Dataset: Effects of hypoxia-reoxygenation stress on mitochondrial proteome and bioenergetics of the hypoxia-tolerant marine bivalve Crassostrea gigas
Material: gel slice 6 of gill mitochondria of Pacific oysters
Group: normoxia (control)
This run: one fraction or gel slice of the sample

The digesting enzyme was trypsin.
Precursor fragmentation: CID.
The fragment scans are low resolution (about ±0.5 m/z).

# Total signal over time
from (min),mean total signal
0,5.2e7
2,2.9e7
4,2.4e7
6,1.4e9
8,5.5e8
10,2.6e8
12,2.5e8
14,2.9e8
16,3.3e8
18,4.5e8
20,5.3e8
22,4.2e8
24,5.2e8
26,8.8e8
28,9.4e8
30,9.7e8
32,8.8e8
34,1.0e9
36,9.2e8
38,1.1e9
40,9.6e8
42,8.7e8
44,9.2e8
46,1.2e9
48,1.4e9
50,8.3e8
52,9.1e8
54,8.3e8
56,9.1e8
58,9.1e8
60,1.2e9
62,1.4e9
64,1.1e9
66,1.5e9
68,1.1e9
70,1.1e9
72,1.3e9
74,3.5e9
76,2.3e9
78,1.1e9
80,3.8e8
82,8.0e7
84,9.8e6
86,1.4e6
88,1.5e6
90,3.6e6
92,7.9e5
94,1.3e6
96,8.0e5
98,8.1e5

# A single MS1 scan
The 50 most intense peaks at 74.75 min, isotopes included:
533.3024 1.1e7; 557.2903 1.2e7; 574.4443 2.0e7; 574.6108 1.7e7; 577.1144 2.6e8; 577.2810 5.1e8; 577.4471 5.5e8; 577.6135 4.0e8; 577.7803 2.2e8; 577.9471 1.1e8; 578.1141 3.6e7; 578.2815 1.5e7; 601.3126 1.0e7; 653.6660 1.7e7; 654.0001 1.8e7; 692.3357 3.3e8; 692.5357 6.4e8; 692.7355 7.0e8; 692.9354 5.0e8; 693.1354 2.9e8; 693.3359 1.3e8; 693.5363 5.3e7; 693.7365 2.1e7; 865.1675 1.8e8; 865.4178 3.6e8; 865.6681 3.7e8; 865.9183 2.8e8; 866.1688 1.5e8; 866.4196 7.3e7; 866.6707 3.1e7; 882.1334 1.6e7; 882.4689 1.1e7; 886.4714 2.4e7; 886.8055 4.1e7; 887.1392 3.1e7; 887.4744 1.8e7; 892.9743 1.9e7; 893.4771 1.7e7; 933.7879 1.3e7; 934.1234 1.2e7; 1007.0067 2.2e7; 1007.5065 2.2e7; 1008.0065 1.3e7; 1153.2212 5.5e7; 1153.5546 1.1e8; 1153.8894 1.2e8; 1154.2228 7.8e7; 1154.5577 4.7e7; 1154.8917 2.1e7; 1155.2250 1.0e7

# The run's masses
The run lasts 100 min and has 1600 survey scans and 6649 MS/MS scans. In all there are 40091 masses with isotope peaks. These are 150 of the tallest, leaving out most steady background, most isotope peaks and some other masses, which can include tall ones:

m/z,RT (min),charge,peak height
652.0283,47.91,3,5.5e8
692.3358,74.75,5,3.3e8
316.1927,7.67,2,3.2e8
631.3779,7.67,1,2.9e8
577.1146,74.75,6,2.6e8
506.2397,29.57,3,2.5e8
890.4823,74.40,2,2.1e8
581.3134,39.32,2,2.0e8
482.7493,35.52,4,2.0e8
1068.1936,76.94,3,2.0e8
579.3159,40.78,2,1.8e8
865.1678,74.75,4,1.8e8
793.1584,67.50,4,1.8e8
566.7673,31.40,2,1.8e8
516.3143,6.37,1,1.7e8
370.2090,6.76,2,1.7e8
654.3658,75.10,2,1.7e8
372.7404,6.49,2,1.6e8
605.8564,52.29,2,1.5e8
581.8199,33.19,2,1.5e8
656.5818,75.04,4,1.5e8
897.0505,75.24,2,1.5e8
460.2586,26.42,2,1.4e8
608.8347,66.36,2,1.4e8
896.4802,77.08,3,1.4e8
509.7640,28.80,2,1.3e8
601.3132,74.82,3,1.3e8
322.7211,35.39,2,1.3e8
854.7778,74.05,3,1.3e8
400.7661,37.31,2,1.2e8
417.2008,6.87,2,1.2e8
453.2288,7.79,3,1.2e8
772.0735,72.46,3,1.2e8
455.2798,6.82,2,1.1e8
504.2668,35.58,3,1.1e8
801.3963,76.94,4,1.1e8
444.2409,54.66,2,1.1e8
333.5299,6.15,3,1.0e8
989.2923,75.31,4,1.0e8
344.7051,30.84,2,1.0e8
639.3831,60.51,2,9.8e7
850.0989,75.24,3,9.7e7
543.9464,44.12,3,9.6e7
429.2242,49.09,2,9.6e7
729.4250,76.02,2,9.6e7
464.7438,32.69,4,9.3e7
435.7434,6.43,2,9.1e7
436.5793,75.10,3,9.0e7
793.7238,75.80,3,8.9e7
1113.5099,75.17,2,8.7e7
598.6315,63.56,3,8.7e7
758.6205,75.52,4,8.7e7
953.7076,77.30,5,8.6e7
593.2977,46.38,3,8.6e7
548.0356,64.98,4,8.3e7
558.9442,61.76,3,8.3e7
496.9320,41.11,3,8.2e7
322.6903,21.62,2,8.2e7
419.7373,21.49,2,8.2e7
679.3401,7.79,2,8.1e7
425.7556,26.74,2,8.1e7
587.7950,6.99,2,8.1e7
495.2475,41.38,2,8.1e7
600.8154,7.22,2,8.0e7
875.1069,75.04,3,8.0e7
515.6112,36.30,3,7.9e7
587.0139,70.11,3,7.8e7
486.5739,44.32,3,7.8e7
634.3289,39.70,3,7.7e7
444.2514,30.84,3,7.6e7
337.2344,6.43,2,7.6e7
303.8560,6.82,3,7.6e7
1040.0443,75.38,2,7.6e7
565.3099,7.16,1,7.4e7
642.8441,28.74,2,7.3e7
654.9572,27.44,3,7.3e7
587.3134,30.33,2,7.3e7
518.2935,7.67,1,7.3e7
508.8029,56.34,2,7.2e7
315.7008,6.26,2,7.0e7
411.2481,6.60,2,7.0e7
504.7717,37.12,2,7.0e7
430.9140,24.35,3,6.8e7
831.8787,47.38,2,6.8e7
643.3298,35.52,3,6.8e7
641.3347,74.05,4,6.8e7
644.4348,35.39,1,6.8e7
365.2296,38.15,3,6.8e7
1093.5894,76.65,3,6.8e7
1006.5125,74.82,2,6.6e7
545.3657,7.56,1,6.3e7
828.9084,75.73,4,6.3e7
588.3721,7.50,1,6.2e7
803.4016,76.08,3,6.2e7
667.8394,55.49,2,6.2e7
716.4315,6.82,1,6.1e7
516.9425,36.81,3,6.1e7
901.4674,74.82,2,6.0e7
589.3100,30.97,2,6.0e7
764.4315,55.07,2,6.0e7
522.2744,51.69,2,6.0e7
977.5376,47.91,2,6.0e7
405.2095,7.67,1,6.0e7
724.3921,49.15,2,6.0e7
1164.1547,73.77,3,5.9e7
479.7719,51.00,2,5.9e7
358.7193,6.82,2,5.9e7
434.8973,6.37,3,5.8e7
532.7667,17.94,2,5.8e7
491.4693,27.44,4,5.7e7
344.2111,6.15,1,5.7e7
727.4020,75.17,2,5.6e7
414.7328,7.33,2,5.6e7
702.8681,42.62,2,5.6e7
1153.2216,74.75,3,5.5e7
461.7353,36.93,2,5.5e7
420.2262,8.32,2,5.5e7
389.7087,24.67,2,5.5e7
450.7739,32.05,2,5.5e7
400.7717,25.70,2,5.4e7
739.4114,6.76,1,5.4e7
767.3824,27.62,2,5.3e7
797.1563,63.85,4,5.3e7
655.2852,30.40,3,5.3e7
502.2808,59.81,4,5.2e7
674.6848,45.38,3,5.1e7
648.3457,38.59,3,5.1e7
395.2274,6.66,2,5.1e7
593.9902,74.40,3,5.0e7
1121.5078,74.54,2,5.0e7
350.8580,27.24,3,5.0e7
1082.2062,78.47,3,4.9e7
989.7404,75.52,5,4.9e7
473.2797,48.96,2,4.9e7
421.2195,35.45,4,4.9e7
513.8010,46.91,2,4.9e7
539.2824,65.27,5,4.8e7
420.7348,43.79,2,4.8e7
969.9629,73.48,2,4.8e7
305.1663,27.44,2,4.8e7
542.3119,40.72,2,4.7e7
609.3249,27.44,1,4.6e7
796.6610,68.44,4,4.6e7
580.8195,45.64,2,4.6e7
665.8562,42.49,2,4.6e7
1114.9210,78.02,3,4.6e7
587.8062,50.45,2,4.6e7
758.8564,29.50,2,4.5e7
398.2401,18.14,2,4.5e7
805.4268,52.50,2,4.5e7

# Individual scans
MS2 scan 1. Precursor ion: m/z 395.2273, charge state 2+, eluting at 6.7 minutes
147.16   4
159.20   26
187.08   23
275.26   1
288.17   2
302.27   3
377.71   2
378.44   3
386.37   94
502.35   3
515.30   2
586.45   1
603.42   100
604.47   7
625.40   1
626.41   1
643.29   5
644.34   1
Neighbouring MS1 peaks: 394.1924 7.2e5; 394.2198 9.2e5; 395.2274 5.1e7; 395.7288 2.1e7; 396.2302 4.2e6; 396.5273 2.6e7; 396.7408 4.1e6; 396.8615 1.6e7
Fragment assignments: y1 147.16, a2 159.20, b2 187.08, y2 275.26, b3 288.17, y5++ 302.27, parent-H2O++ 386.37, y4 502.35, b5 515.30, y5 603.42, y5 isotope 604.47, b6-H2O 625.40, b6 643.29, b6 isotope 644.34
Proposed sequence: SVTNIQK
Confidence: 95%
From: F-ATPase gamma subunit (A0A8W8LM86, Magallana gigas)

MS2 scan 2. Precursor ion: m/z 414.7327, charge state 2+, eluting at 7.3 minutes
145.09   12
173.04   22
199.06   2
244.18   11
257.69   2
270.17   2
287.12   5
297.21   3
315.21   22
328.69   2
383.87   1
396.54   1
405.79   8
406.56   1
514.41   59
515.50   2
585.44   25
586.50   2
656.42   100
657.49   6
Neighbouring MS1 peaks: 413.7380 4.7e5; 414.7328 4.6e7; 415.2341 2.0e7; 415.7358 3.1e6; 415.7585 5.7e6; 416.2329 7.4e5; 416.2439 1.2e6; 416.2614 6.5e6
Fragment assignments: a2 145.09, b2 173.04, b3 244.18, y4++ 257.69, b4-H2O 297.21, b4 315.21, parent-H2O++ 405.79, y4 514.41, y4 isotope 515.50, y5 585.44, y5 isotope 586.50, y6 656.42, y6 isotope 657.49
Proposed sequence: TAAAPIER
Confidence: 90%
From: ADP/ATP translocase (CGI_10025401, K1R0Y9, Magallana gigas)

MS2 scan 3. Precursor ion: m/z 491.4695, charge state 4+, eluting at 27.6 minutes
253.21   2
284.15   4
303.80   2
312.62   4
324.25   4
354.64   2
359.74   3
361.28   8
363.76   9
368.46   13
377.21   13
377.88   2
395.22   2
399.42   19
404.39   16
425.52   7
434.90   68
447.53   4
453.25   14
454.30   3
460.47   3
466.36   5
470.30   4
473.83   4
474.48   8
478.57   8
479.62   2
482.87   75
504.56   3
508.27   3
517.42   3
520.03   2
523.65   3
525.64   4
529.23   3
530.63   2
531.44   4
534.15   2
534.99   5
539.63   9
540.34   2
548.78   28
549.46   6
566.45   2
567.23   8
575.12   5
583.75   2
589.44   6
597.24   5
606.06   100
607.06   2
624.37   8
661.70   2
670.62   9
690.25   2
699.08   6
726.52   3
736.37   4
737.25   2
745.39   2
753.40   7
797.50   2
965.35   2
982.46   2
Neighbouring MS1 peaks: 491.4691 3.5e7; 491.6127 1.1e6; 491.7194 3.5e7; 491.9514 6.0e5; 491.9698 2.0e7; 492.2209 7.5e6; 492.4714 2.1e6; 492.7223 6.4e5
Fragment assignments: b2 253.21, b3 324.25, y3 361.28, y6++ 363.76, b7-H2O++ 368.46, b7++ 377.21, y7++ 399.42, y11+++ 404.39, b4 453.25, b4 isotope 454.30, y4 474.48, b5 567.23, y5 589.44, y11++ 606.06, b6 624.37, y12++ 670.62, y13++ 699.08, y6 726.52, b7 753.40, y7 797.50, b9 982.46
Proposed sequence: HDAENGENDIAAHDIGER
Confidence: 99%
From: Uncharacterized protein (A0A8W8M9W7, Magallana gigas)

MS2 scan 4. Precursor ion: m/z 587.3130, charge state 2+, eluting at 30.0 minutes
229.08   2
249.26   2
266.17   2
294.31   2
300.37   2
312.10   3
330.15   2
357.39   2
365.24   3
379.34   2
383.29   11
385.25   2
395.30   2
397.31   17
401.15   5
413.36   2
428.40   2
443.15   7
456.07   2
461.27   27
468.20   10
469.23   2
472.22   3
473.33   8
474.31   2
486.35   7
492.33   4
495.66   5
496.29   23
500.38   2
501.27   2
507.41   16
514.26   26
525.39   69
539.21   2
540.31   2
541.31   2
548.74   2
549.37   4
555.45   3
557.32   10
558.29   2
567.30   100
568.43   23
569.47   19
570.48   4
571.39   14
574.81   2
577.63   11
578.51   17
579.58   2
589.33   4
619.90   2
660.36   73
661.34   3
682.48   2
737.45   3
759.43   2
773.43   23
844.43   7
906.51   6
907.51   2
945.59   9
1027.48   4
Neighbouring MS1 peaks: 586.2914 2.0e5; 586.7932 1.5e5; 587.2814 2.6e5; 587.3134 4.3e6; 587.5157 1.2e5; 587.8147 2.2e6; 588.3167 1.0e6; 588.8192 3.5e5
Fragment assignments: b2 229.08, b3-H2O 312.10, b3 330.15, b4-H2O 383.29, y3 395.30, b4 401.15, y9++ 473.33, a5 486.35, y4 492.33, b5-H2O 496.29, b5 514.26, a6 557.32, b6-H2O 567.30, b6-H2O isotope 568.43, parent-H2O++ 578.51, y5 589.33, y6 660.36, y6 isotope 661.34, y7 773.43, y8 844.43, y9 945.59, b10 1027.48
Proposed sequence: EVTALAPPTM[Oxidation]K
Confidence: 99%
From: Actin (O17320, Magallana gigas)

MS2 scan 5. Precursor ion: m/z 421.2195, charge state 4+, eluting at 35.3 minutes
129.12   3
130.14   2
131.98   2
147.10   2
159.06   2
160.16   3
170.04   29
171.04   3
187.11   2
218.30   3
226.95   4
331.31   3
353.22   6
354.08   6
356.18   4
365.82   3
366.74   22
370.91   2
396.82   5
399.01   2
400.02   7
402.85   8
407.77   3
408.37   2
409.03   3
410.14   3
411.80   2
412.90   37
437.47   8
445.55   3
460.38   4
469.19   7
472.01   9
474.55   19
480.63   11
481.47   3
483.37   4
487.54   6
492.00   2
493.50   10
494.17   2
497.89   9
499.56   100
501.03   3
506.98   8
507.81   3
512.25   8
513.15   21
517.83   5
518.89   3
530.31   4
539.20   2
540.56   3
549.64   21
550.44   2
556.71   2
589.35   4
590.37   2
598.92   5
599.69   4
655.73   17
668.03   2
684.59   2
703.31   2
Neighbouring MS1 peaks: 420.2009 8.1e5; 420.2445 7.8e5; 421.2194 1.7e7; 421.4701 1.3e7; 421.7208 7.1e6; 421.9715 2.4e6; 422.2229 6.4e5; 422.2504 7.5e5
Fragment assignments: y2 218.30, y3 331.31, y9+++ 366.74, y4 460.38, y8-H2O++ 472.01, y8++ or y12+++ 480.63, y13+++ 499.56, y9++ 549.64, y5 589.35, y5 isotope 590.37, y10++ 598.92, y11++ 655.73
Proposed sequence: WGELVHENKEELAK
Confidence: 99%
From: Succinate-semialdehyde dehydrogenase, mitochondrial (CGI_10008392, K1PV02, Magallana gigas)

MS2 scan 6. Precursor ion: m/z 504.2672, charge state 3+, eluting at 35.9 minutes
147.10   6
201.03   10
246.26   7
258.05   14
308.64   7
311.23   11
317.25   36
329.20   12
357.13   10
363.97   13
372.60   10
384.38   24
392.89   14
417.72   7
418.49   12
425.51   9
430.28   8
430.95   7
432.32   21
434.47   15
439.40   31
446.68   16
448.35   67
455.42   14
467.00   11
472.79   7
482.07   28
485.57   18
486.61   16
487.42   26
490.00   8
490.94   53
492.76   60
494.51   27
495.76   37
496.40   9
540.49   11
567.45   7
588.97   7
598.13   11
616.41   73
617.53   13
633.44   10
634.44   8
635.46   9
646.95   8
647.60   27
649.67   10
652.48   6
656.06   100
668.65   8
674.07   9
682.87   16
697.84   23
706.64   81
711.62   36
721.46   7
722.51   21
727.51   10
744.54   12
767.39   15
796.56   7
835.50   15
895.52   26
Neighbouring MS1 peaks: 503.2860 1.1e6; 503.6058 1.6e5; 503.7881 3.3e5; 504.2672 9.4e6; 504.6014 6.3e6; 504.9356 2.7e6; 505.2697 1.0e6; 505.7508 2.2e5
Fragment assignments: y1 147.10, y2 246.26, y6++ 308.64, y3 317.25, b8++ 384.38, y8++ 430.28, y4 432.32, b9-H2O++ 439.40, b9++ 448.35, b10-H2O++ 495.76, b11++ 540.49, b12-H2O++ 588.97, b12++ 598.13, y6 616.41, y6 isotope 617.53, b13++ 633.44, b7 652.48, y13++ 656.06, b14-H2O++ 674.07, b14++ 682.87, y14++ 706.64, y7 744.54, b8 767.39, b9 895.52
Proposed sequence: VTGHLGSDQLADAVK
Confidence: 99%
From: Malate dehydrogenase, mitochondrial (CGI_10015004, K1R4Z3, Magallana gigas)

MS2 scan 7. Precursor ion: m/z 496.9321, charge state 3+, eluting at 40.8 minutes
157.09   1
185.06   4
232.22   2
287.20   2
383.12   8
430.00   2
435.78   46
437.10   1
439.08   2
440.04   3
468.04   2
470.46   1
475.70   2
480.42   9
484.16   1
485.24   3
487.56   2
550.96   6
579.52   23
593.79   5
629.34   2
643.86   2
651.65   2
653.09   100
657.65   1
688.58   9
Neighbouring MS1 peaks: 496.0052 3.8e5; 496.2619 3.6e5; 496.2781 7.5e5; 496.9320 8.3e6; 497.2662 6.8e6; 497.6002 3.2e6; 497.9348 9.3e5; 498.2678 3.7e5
Fragment assignments: b2 185.06, y12+++ 435.78, y10++ 550.96, y11++ 579.52, y12++ 653.09, y13++ 688.58
Proposed sequence: LAFGDNSPVIKDGR
Confidence: 99%
From: Aspartate aminotransferase (A0A8W8JXT7, Magallana gigas)

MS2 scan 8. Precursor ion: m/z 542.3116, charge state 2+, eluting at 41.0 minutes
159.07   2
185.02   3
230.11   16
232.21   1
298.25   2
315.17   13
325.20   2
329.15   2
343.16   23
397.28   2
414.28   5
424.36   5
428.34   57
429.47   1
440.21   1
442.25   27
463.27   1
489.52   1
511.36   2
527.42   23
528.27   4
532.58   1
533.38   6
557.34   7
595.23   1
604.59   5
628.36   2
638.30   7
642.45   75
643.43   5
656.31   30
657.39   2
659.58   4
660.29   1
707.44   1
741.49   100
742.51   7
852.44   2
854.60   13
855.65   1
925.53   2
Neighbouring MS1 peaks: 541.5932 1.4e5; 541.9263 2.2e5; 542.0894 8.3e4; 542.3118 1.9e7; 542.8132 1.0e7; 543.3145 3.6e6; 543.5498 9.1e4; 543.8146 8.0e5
Fragment assignments: b2 159.07, b3 230.11, y2 232.21, a4 315.17, b4-H2O 325.20, b4 343.16, a5 414.28, b5-H2O 424.36, y4 428.34, y4 isotope 429.47, b5 442.25, y5 527.42, y5 isotope 528.27, parent-H2O++ 533.38, b6 557.34, b7-H2O 638.30, y6 642.45, y6 isotope 643.43, b7 656.31, b7 isotope 657.39, y7 741.49, y7 isotope 742.51, b9 852.44, y8 854.60, y8 isotope 855.65
Proposed sequence: TGAIVDVPVGR
Confidence: 99%
From: ATP synthase subunit alpha (CGI_10024501, K1R6Z7, Magallana gigas)

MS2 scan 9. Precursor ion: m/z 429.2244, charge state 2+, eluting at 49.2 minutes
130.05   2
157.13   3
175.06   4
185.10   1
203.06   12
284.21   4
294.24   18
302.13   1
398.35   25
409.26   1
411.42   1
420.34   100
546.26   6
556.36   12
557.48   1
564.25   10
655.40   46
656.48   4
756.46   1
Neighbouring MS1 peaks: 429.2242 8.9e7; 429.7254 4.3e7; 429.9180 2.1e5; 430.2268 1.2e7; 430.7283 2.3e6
Fragment assignments: a2 175.06, b2-H2O 185.10, b2 203.06, b3-H2O 284.21, y2 294.24, y3 409.26, parent-H2O++ 420.34, b5-H2O 546.26, y4 556.36, y4 isotope 557.48, b5 564.25, y5 655.40, y5 isotope 656.48
Proposed sequence: TTVFDFK
Confidence: 99%
From: Isocitrate dehydrogenase [NADP] (A0A8W8N8J8, Magallana gigas)

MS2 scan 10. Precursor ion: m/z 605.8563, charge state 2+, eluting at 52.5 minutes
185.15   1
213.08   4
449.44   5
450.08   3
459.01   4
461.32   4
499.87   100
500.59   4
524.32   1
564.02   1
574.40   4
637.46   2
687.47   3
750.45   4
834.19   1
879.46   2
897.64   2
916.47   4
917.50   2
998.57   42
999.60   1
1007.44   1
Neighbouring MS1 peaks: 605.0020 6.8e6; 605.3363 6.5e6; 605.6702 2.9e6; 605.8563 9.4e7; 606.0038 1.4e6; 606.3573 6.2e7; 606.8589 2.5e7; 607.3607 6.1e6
Fragment assignments: a2 185.15, b2 213.08, y4 461.32, y9++ 499.87, b5 524.32, y5 574.40, b6 637.46, y6 687.47, b7 750.45, b8 879.46, y9 998.57, y9 isotope 999.60
Proposed sequence: IVPDVLLEQGK
Confidence: 99%
From: Citrate synthase (A0A8W8MUL8, Magallana gigas)

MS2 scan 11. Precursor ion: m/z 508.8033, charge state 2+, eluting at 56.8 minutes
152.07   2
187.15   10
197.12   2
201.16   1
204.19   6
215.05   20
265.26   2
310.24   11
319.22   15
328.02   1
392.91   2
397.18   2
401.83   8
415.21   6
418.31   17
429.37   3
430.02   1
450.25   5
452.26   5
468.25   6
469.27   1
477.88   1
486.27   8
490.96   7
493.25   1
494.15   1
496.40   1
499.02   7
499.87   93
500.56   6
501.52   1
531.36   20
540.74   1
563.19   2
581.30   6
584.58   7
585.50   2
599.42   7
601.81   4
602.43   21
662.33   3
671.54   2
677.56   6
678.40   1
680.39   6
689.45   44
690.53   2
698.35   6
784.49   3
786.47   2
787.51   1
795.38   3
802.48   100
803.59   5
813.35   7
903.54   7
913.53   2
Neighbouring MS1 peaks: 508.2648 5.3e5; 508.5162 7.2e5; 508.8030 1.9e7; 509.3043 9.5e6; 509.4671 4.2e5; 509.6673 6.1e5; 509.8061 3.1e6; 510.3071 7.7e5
Fragment assignments: a2 or y2-NH3 187.15, b2-H2O 197.12, y2 204.19, b2 215.05, b3-H2O 310.24, y3 319.22, y8++ 401.83, b4 415.21, y4 418.31, y9++ 452.26, b5-H2O 468.25, b5-H2O isotope 469.27, b5 486.27, parent-H2O++ 499.87, y5 531.36, b6-H2O 581.30, b6 599.42, y6 602.43, y7-H2O 671.54, b7-H2O 680.39, y7 689.45, y7 isotope 690.53, b7 698.35, y8-H2O 784.49, y8 802.48, y8 isotope 803.59, b8 813.35, y9 903.54
Proposed sequence: LTLSALVDGK
Confidence: 99%
From: Voltage-dependent anion-selective channel protein 2 (CGI_10008722, K1QXY2, Magallana gigas)

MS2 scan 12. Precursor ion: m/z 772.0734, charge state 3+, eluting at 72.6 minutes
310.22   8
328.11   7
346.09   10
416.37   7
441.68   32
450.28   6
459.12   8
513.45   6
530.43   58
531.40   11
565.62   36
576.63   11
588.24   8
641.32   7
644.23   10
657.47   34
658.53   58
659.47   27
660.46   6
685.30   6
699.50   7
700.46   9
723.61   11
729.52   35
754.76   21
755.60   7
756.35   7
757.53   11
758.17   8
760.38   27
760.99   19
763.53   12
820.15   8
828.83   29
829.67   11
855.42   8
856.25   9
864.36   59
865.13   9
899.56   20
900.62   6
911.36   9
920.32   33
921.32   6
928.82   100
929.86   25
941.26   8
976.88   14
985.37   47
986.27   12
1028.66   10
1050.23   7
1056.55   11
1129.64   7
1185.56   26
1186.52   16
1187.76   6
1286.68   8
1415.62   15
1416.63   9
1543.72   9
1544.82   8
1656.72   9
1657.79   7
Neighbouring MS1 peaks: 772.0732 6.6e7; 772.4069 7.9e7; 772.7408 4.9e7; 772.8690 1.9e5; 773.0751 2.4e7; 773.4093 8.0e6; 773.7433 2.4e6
Fragment assignments: b3-H2O 328.11, b3 346.09, y3 416.37, y7++ 450.28, b4 459.12, y4-NH3 513.45, y4 530.43, y4 isotope 531.40, y9++ 565.62, y14+++ 576.63, b5 588.24, b11++ 644.23, y16+++ 657.47, y5 658.53, b12-H2O++ 699.50, y17+++ 700.46, y18+++ 729.52, y13++ or b14++ 828.83, y14++ 864.36, y7 899.56, y7 isotope 900.62, b8-NH3 911.36, y15++ 928.82, b16-H2O++ 941.26, y16++ 985.37, y8 1028.66, b9 1056.55, y9 1129.64, b10 1185.56, b10 isotope 1186.52, b11 1286.68, b12 1415.62, b12 isotope 1416.63, b13 1543.72, b13 isotope 1544.82, b14 1656.72, b14 isotope 1657.79
Proposed sequence: [Acetyl]-SSELEALRQETEQLKNQIR
Confidence: 99%
From: Guanine nucleotide-binding protein subunit beta (CGI_10019080, K1PWZ3, Magallana gigas)

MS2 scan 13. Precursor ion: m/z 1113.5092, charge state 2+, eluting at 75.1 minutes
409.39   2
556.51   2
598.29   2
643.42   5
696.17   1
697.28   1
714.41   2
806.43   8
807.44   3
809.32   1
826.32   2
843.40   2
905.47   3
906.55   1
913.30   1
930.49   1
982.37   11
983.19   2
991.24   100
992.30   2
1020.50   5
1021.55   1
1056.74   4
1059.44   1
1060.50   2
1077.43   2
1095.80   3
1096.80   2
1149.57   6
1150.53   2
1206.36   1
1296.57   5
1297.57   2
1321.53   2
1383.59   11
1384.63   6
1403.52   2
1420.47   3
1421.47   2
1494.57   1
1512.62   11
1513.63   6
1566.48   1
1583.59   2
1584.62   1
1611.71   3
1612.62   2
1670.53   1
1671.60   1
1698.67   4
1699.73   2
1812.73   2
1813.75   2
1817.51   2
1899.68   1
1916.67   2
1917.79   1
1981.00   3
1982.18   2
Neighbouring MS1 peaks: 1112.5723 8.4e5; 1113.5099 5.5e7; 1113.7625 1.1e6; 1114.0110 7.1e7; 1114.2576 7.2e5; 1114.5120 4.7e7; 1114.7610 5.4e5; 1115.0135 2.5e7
Fragment assignments: y5 643.42, y6 806.43, y6 isotope 807.44, b8-NH3 826.32, y7 905.47, y7 isotope 906.55, y17-H2O++ or y17-NH3++ 982.37, y17++ 991.24, y8 1020.50, y8 isotope 1021.55, y18++ 1056.74, b10 1077.43, y9 1149.57, y9 isotope 1150.53, y10 1296.57, y10 isotope 1297.57, b12 1321.53, y11 1383.59, y11 isotope 1384.63, b13 1420.47, b13 isotope 1421.47, y12 1512.62, y12 isotope 1513.63, b14 1583.59, b14 isotope 1584.62, y13 1611.71, y13 isotope 1612.62, y14 1698.67, y14 isotope 1699.73, b17 1916.67, b17 isotope 1917.79, y17 1981.00, y17 isotope 1982.18
Proposed sequence: NMPANSVESFEDVYSFVYK
Confidence: 99%
From: Uncharacterized protein yfeX (CGI_10018053, K1RBF6, Magallana gigas)

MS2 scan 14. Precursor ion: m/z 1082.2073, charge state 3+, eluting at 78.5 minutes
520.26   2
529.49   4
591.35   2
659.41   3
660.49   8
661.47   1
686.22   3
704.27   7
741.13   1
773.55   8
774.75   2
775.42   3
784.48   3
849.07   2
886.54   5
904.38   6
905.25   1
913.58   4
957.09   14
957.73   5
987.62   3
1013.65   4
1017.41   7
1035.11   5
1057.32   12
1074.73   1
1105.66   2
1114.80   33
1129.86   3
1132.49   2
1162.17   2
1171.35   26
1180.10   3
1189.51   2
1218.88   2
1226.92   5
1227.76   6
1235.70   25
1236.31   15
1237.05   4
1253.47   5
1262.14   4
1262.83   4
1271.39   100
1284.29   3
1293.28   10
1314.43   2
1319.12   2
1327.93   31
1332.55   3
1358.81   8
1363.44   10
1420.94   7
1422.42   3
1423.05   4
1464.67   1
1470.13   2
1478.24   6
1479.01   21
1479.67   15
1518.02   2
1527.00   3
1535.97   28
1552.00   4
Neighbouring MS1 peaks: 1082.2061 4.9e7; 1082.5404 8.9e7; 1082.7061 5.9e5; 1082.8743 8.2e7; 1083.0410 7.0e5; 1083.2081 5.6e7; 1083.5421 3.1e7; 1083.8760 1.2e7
Fragment assignments: b5 520.26, y4 529.49, b6 591.35, y11++ 659.41, y5 660.49, y5 isotope 661.47, b7-H2O 686.22, b7 704.27, y6 773.55, y13++ 784.48, y14++ 849.07, y7 886.54, b9 904.38, b9 isotope 905.25, y15++ 913.58, y16++ 957.09, y8 987.62, y17++ 1013.65, b10 1017.41, y18++ 1057.32, y19++ 1114.80, b11 1132.49, y20++ or b22-H2O++ 1171.35, b22++ 1180.10, y10 1189.51, y21++ 1235.70, y22++ 1271.39, b24++ 1293.28, y23++ 1327.93, b13 1332.55, b25++ 1358.81, y24++ 1363.44, y25++ 1420.94, y26++ 1478.24, b27++ 1479.01, b28++ 1535.97, y27++ 1552.00
Proposed sequence: AAFDDAIAELDSLSEESYKDSTLIMQLLR
Confidence: 99%
From: 14-3-3 protein epsilon (CGI_10024268, K1R5F2, Magallana gigas)

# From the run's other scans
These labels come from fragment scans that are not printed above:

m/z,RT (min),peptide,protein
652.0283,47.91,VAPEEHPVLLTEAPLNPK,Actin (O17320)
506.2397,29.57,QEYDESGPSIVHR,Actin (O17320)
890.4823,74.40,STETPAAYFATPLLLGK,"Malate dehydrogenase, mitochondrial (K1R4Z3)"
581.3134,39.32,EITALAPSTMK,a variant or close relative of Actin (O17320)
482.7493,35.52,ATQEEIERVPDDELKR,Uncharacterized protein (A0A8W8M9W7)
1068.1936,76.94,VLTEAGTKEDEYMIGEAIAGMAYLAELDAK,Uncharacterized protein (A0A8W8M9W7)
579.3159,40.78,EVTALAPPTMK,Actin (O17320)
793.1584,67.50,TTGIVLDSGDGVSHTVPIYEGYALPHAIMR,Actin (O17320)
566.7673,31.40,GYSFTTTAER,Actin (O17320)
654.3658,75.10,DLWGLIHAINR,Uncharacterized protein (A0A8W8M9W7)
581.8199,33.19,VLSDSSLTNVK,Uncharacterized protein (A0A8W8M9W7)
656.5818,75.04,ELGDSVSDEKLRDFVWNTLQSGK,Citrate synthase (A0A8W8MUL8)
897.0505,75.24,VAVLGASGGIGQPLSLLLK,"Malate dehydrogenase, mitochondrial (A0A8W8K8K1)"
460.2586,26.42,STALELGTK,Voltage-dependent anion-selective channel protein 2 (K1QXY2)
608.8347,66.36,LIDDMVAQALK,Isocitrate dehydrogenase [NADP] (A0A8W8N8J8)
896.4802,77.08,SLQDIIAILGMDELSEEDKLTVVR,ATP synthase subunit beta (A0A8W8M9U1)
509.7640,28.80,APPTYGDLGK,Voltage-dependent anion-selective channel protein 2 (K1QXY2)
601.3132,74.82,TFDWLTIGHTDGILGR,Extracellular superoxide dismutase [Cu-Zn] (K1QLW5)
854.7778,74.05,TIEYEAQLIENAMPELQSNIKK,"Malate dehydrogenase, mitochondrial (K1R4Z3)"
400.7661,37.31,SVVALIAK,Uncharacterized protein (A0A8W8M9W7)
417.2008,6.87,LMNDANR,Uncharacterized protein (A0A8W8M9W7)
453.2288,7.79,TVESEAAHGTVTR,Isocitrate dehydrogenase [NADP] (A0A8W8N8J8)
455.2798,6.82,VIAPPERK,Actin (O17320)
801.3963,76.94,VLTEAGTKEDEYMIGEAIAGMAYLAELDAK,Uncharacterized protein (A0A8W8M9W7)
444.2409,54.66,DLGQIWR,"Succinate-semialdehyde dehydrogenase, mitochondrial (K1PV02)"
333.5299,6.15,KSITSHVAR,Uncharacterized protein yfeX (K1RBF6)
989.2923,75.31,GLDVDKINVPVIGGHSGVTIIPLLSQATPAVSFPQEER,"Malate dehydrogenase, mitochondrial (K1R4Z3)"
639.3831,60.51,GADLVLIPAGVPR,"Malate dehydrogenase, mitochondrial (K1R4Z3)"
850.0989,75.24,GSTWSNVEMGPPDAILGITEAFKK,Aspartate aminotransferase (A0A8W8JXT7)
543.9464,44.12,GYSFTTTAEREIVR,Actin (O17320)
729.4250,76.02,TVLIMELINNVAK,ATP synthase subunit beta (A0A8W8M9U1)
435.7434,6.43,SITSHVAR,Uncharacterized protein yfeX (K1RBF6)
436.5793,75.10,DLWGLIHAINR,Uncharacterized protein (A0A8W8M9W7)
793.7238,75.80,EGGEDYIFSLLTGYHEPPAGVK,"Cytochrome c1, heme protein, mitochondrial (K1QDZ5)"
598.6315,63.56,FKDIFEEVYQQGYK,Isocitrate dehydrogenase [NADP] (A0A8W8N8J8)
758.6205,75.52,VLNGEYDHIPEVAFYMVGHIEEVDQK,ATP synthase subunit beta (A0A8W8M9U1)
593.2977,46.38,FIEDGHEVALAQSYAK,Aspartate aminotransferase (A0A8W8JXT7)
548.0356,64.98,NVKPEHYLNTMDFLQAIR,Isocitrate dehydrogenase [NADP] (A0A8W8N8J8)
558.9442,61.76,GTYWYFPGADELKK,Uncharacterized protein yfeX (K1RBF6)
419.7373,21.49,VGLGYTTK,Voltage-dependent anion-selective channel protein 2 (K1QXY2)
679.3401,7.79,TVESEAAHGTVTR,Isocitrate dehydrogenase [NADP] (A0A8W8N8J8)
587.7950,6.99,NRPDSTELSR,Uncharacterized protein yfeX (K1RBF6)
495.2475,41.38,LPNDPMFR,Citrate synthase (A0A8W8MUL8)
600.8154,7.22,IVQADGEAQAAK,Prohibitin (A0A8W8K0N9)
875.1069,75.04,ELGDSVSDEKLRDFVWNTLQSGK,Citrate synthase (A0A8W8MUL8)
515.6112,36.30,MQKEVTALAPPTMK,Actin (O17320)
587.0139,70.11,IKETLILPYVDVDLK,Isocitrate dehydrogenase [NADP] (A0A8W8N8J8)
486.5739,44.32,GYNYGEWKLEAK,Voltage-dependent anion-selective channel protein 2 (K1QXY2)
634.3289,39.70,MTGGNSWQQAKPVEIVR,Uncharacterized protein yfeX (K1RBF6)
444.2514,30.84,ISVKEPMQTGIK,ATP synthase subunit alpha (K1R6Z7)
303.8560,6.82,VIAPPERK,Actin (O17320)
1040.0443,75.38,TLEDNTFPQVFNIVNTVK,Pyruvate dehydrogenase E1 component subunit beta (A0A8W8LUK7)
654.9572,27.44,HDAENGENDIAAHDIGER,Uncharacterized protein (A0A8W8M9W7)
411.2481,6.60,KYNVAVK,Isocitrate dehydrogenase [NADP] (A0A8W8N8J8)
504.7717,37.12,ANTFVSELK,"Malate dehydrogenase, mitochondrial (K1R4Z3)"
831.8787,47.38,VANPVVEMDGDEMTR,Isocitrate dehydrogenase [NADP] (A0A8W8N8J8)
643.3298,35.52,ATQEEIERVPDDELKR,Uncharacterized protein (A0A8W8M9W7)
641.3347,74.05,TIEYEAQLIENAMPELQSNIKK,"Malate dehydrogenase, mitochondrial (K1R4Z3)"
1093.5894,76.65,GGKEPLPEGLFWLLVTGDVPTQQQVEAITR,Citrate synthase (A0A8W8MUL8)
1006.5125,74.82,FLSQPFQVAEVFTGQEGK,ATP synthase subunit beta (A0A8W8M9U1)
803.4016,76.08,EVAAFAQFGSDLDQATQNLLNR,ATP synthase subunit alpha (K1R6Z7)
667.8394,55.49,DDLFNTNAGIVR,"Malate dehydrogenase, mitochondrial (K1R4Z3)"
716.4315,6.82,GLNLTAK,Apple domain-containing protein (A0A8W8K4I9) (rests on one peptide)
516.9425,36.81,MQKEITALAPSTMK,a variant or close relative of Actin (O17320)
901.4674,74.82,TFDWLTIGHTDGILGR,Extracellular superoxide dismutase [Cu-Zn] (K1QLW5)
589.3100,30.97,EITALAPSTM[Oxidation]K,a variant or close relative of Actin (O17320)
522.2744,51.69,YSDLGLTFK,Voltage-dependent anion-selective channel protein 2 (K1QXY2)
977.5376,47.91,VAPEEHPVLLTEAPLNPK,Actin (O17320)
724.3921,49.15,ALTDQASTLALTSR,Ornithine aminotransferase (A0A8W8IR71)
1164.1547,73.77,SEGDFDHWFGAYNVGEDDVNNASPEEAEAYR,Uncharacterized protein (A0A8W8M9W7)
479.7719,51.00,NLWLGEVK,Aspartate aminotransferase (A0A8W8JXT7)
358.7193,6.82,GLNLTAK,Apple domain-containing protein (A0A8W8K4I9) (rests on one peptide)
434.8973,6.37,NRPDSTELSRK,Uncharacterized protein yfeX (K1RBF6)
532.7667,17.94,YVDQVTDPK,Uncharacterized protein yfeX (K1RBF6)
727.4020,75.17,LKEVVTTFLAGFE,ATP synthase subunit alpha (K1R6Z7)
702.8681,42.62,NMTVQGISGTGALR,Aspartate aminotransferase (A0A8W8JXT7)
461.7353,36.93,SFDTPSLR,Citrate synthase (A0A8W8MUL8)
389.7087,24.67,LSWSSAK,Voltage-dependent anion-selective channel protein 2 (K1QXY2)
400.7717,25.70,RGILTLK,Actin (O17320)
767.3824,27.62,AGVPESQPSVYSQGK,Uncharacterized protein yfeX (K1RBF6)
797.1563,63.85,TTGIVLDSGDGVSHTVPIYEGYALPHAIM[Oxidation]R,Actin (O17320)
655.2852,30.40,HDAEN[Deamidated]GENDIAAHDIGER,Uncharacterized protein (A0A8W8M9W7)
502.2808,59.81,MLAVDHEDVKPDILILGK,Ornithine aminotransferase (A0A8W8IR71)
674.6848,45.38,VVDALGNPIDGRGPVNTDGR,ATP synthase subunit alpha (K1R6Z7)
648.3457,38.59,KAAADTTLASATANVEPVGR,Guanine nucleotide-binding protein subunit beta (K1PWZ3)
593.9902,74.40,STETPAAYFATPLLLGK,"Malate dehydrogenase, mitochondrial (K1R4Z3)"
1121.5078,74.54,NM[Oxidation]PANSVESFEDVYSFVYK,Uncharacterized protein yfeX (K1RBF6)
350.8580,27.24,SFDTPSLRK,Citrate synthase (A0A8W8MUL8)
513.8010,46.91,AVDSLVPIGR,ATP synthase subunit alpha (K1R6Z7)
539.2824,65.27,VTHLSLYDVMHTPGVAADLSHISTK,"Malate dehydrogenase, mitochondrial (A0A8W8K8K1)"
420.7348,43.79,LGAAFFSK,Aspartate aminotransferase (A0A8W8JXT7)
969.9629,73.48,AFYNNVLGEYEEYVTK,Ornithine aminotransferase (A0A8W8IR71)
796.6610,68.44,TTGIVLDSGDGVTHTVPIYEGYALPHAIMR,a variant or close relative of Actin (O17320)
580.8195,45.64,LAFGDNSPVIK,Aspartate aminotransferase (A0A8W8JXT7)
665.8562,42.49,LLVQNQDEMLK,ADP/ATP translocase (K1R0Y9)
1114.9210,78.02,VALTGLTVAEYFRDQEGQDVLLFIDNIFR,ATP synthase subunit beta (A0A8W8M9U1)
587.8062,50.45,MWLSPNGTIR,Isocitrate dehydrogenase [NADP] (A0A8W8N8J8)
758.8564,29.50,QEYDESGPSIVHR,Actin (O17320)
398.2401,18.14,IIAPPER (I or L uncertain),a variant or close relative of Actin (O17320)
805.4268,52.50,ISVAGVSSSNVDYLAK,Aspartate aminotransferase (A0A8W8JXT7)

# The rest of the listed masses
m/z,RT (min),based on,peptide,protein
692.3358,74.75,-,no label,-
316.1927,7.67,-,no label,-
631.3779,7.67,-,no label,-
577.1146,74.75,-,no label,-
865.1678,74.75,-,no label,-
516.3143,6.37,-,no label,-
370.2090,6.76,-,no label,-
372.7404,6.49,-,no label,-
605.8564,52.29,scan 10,IVPDVLLEQGK,Citrate synthase (A0A8W8MUL8)
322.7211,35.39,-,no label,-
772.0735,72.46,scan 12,[Acetyl]-SSELEALRQETEQLKNQIR,Guanine nucleotide-binding protein subunit beta (K1PWZ3)
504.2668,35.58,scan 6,VTGHLGSDQLADAVK,"Malate dehydrogenase, mitochondrial (K1R4Z3)"
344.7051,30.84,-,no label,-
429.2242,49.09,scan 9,TTVFDFK,Isocitrate dehydrogenase [NADP] (A0A8W8N8J8)
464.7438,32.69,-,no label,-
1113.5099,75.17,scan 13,NMPANSVESFEDVYSFVYK,Uncharacterized protein yfeX (K1RBF6)
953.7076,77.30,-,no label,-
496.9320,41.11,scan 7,LAFGDNSPVIKDGR,Aspartate aminotransferase (A0A8W8JXT7)
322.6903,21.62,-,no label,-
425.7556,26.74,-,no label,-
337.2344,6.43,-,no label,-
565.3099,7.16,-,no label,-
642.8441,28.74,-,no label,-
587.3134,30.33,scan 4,EVTALAPPTM[Oxidation]K,Actin (O17320)
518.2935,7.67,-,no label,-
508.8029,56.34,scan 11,LTLSALVDGK,Voltage-dependent anion-selective channel protein 2 (K1QXY2)
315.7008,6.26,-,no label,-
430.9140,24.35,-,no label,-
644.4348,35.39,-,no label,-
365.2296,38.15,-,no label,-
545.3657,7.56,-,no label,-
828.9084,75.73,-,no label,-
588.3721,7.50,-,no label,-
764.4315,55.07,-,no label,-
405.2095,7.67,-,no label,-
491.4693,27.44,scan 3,HDAENGENDIAAHDIGER,Uncharacterized protein (A0A8W8M9W7)
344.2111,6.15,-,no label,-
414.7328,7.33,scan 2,TAAAPIER,ADP/ATP translocase (K1R0Y9)
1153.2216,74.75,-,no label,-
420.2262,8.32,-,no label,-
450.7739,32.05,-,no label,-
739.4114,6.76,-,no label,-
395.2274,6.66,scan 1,SVTNIQK,F-ATPase gamma subunit (A0A8W8LM86)
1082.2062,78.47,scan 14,AAFDDAIAELDSLSEESYKDSTLIMQLLR,14-3-3 protein epsilon (K1R5F2)
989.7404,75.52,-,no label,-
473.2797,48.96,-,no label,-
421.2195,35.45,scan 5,WGELVHENKEELAK,"Succinate-semialdehyde dehydrogenase, mitochondrial (K1PV02)"
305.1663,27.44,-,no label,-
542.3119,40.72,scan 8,TGAIVDVPVGR,ATP synthase subunit alpha (K1R6Z7)
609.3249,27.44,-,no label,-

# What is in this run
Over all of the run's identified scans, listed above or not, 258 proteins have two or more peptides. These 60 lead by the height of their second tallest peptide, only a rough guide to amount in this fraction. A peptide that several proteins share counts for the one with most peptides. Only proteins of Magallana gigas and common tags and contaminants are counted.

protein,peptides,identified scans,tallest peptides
"Actin (O17320, Magallana gigas)",54,287,5.5e8 4.1e8 3.3e8
"Uncharacterized protein (A0A8W8M9W7, Magallana gigas)",27,96,2.0e8 2.0e8 1.7e8
"Citrate synthase (A0A8W8MUL8, Magallana gigas)",34,85,1.5e8 1.5e8 8.2e7
"Malate dehydrogenase, mitochondrial (CGI_10015004, K1R4Z3, Magallana gigas)",19,57,2.1e8 1.4e8 1.3e8
"Voltage-dependent anion-selective channel protein 2 (CGI_10008722, K1QXY2, Magallana gigas)",25,129,1.4e8 1.3e8 8.2e7
"Isocitrate dehydrogenase [NADP] (A0A8W8N8J8, Magallana gigas)",43,168,1.4e8 1.2e8 9.6e7
"ATP synthase subunit beta (A0A8W8M9U1, Magallana gigas)",30,96,1.4e8 9.6e7 8.7e7
"Uncharacterized protein yfeX (CGI_10018053, K1RBF6, Magallana gigas)",33,91,1.0e8 9.1e7 8.7e7
"Aspartate aminotransferase (A0A8W8JXT7, Magallana gigas)",32,75,9.7e7 8.6e7 8.2e7
"Prohibitin (A0A8W8K0N9, Magallana gigas)",16,27,8.0e7 7.5e7 4.8e7
"ATP synthase subunit alpha (CGI_10024501, K1R6Z7, Magallana gigas)",40,81,7.6e7 6.2e7 5.6e7
"Ornithine aminotransferase (A0A8W8IR71, Magallana gigas)",17,44,6.0e7 5.2e7 4.8e7
"Guanine nucleotide-binding protein subunit beta (CGI_10019080, K1PWZ3, Magallana gigas)",11,24,1.2e8 5.1e7 3.7e7
"Succinate-semialdehyde dehydrogenase, mitochondrial (CGI_10008392, K1PV02, Magallana gigas)",36,72,1.1e8 4.9e7 4.3e7
"Malate dehydrogenase, mitochondrial (A0A8W8K8K1, Magallana gigas)",3,15,1.5e8 4.8e7 3.0e6
"ADP/ATP translocase (CGI_10025401, K1R0Y9, Magallana gigas)",15,31,5.6e7 4.6e7 2.0e7
"F-ATPase gamma subunit (A0A8W8LM86, Magallana gigas)",18,51,5.1e7 4.4e7 3.8e7
"Mitochondrial-processing peptidase subunit beta (A0A8W8LKQ2, Magallana gigas)",31,56,4.5e7 4.2e7 3.7e7
"Pyruvate dehydrogenase E1 component subunit beta (A0A8W8LUK7, Magallana gigas)",9,20,7.6e7 4.2e7 3.0e7
"Phosphate carrier protein, mitochondrial (CGI_10012871, K1QYT5, Magallana gigas)",12,25,4.1e7 3.8e7 2.1e7
"Hydroxyacyl-coenzyme A dehydrogenase, mitochondrial (CGI_10007699, K1PLM3, Magallana gigas)",20,46,3.8e7 3.7e7 3.7e7
"ATP synthase subunit d, mitochondrial (A0A8W8MI88, Magallana gigas)",18,52,3.7e7 3.2e7 3.0e7
"cathepsin X (A0A8W8K2C9, Magallana gigas)",10,20,3.4e7 3.0e7 2.1e7
"pyruvate dehydrogenase (acetyl-transferring) (CGI_10004181, K1QI11, Magallana gigas)",21,37,3.3e7 2.9e7 2.4e7
"14-3-3 protein epsilon (CGI_10024268, K1R5F2, Magallana gigas)",15,29,4.9e7 2.9e7 2.2e7
"Arginine kinase (A0A8W8JJL1, Magallana gigas)",16,29,3.0e7 2.8e7 2.2e7
"Electron transfer flavoprotein subunit alpha (A0A8W8HS69, Magallana gigas)",12,22,3.6e7 2.8e7 2.4e7
"Cytochrome c1, heme protein, mitochondrial (CGI_10007734, K1QDZ5, Magallana gigas)",8,13,8.9e7 2.8e7 2.0e7
"Putative sodium/potassium-transporting ATPase subunit beta-2 (CGI_10028508, K1R7J6, Magallana gigas)",3,9,4.1e7 2.8e7 1.1e7
"Guanine nucleotide-binding protein G(O) subunit alpha (CGI_10014759, K1R2S6, Magallana gigas)",13,28,4.5e7 2.7e7 2.5e7
"ATP synthase subunit b (A0A8W8J0D1, Magallana gigas)",17,30,3.6e7 2.6e7 2.0e7
"NADH dehydrogenase [ubiquinone] 1 alpha subcomplex subunit 9, mitochondrial (A0A8W8N6W0, Magallana gigas)",14,21,2.4e7 2.3e7 1.8e7
"60S acidic ribosomal protein P0 (CGI_10010682, K1QWX2, Magallana gigas)",11,16,2.3e7 2.2e7 1.4e7
"Tubulin beta chain (CGI_10012330, K1R7V7, Magallana gigas)",20,48,2.7e7 2.1e7 1.8e7
"acetyl-CoA C-acyltransferase (A0A8W8KQB7, Magallana gigas)",16,28,2.1e7 2.1e7 1.7e7
"acetyl-CoA C-acetyltransferase (CGI_10008443, K1QD23, Magallana gigas)",14,23,2.8e7 2.1e7 1.7e7
"Failed axon connections-like protein (A0A8W8KY14, Magallana gigas)",10,14,3.0e7 2.1e7 1.9e7
"Cathepsin B-like cysteine proteinase (CGI_10027022, K1QS40, Magallana gigas)",5,10,3.8e7 2.1e7 2.6e6
"Prohibitin (A0A8W8K2D6, Magallana gigas)",3,4,2.4e7 2.1e7 3.8e6
"Tubulin alpha chain (A0A8W8IMA0, Magallana gigas)",12,22,2.5e7 2.0e7 1.7e7
"Guanine nucleotide-binding protein subunit alpha (CGI_10011708, K1QAV0, Magallana gigas)",11,19,2.1e7 2.0e7 2.0e7
"Succinate--CoA ligase [ADP-forming] subunit beta, mitochondrial (CGI_10016417, K1QCQ5, Magallana gigas)",11,16,2.3e7 2.0e7 1.7e7
"3-ketoacyl-CoA thiolase, mitochondrial (A0A8W8N8B2, Magallana gigas)",19,42,3.6e7 1.9e7 1.6e7
"Sulfide:quinone oxidoreductase, mitochondrial (CGI_10002617, K1QTY5, Magallana gigas)",13,22,4.4e7 1.9e7 1.8e7
"Band 7 domain-containing protein (A0A8W8L6N7, Magallana gigas)",12,18,2.0e7 1.8e7 1.5e7
"Isovaleryl-CoA dehydrogenase, mitochondrial (CGI_10020389, K1R8B2, Magallana gigas)",10,15,1.8e7 1.8e7 1.5e7
"3-hydroxyisobutyrate dehydrogenase (A0A8W8NEE1, Magallana gigas)",17,35,1.9e7 1.7e7 1.7e7
"Branched-chain-amino-acid aminotransferase (A0A8W8N8Y6, Magallana gigas)",7,10,1.9e7 1.7e7 1.5e7
"Medium-chain specific acyl-CoA dehydrogenase, mitochondrial (A0A8W8KTG8, Magallana gigas)",14,20,2.1e7 1.6e7 1.6e7
"Glyceraldehyde-3-phosphate dehydrogenase (CGI_10010974, K1Q350, Magallana gigas)",11,17,2.3e7 1.6e7 1.2e7
"Long-chain specific acyl-CoA dehydrogenase, mitochondrial (CGI_10028471, K1RDF6, Magallana gigas)",9,17,4.0e7 1.6e7 1.3e7
"Myosin motor domain-containing protein (A0A8W8J0K3, Magallana gigas)",6,7,3.3e7 1.6e7 7.8e6
"alanine--glyoxylate transaminase (A0A8W8JVV6, Magallana gigas)",8,17,1.7e7 1.5e7 7.1e6
"Heterogeneous nuclear ribonucleoprotein A/B (CGI_10020922, K1PNI6, Magallana gigas)",7,12,1.7e7 1.5e7 7.8e6
"Phosphagen kinase N-terminal domain-containing protein (A0A8W8JKH7, Magallana gigas)",2,2,2.2e7 1.5e7
"Elongation factor Tu, mitochondrial (A0A8W8M711, Magallana gigas)",11,13,1.4e7 1.4e7 8.4e6
"Succinate dehydrogenase [ubiquinone] iron-sulfur subunit, mitochondrial (A0A8W8KI85, Magallana gigas)",12,20,2.9e7 1.3e7 1.0e7
"14-3-3 protein zeta (CGI_10014966, K1P9N7, Magallana gigas)",14,17,1.9e7 1.3e7 1.3e7
"Methylglutaconyl-CoA hydratase, mitochondrial (A0A8W8M5C1, Magallana gigas)",7,14,1.8e7 1.3e7 1.1e7
"Complex I-49kD (CGI_10009185, K1Q812, Magallana gigas)",7,10,1.4e7 1.3e7 1.2e7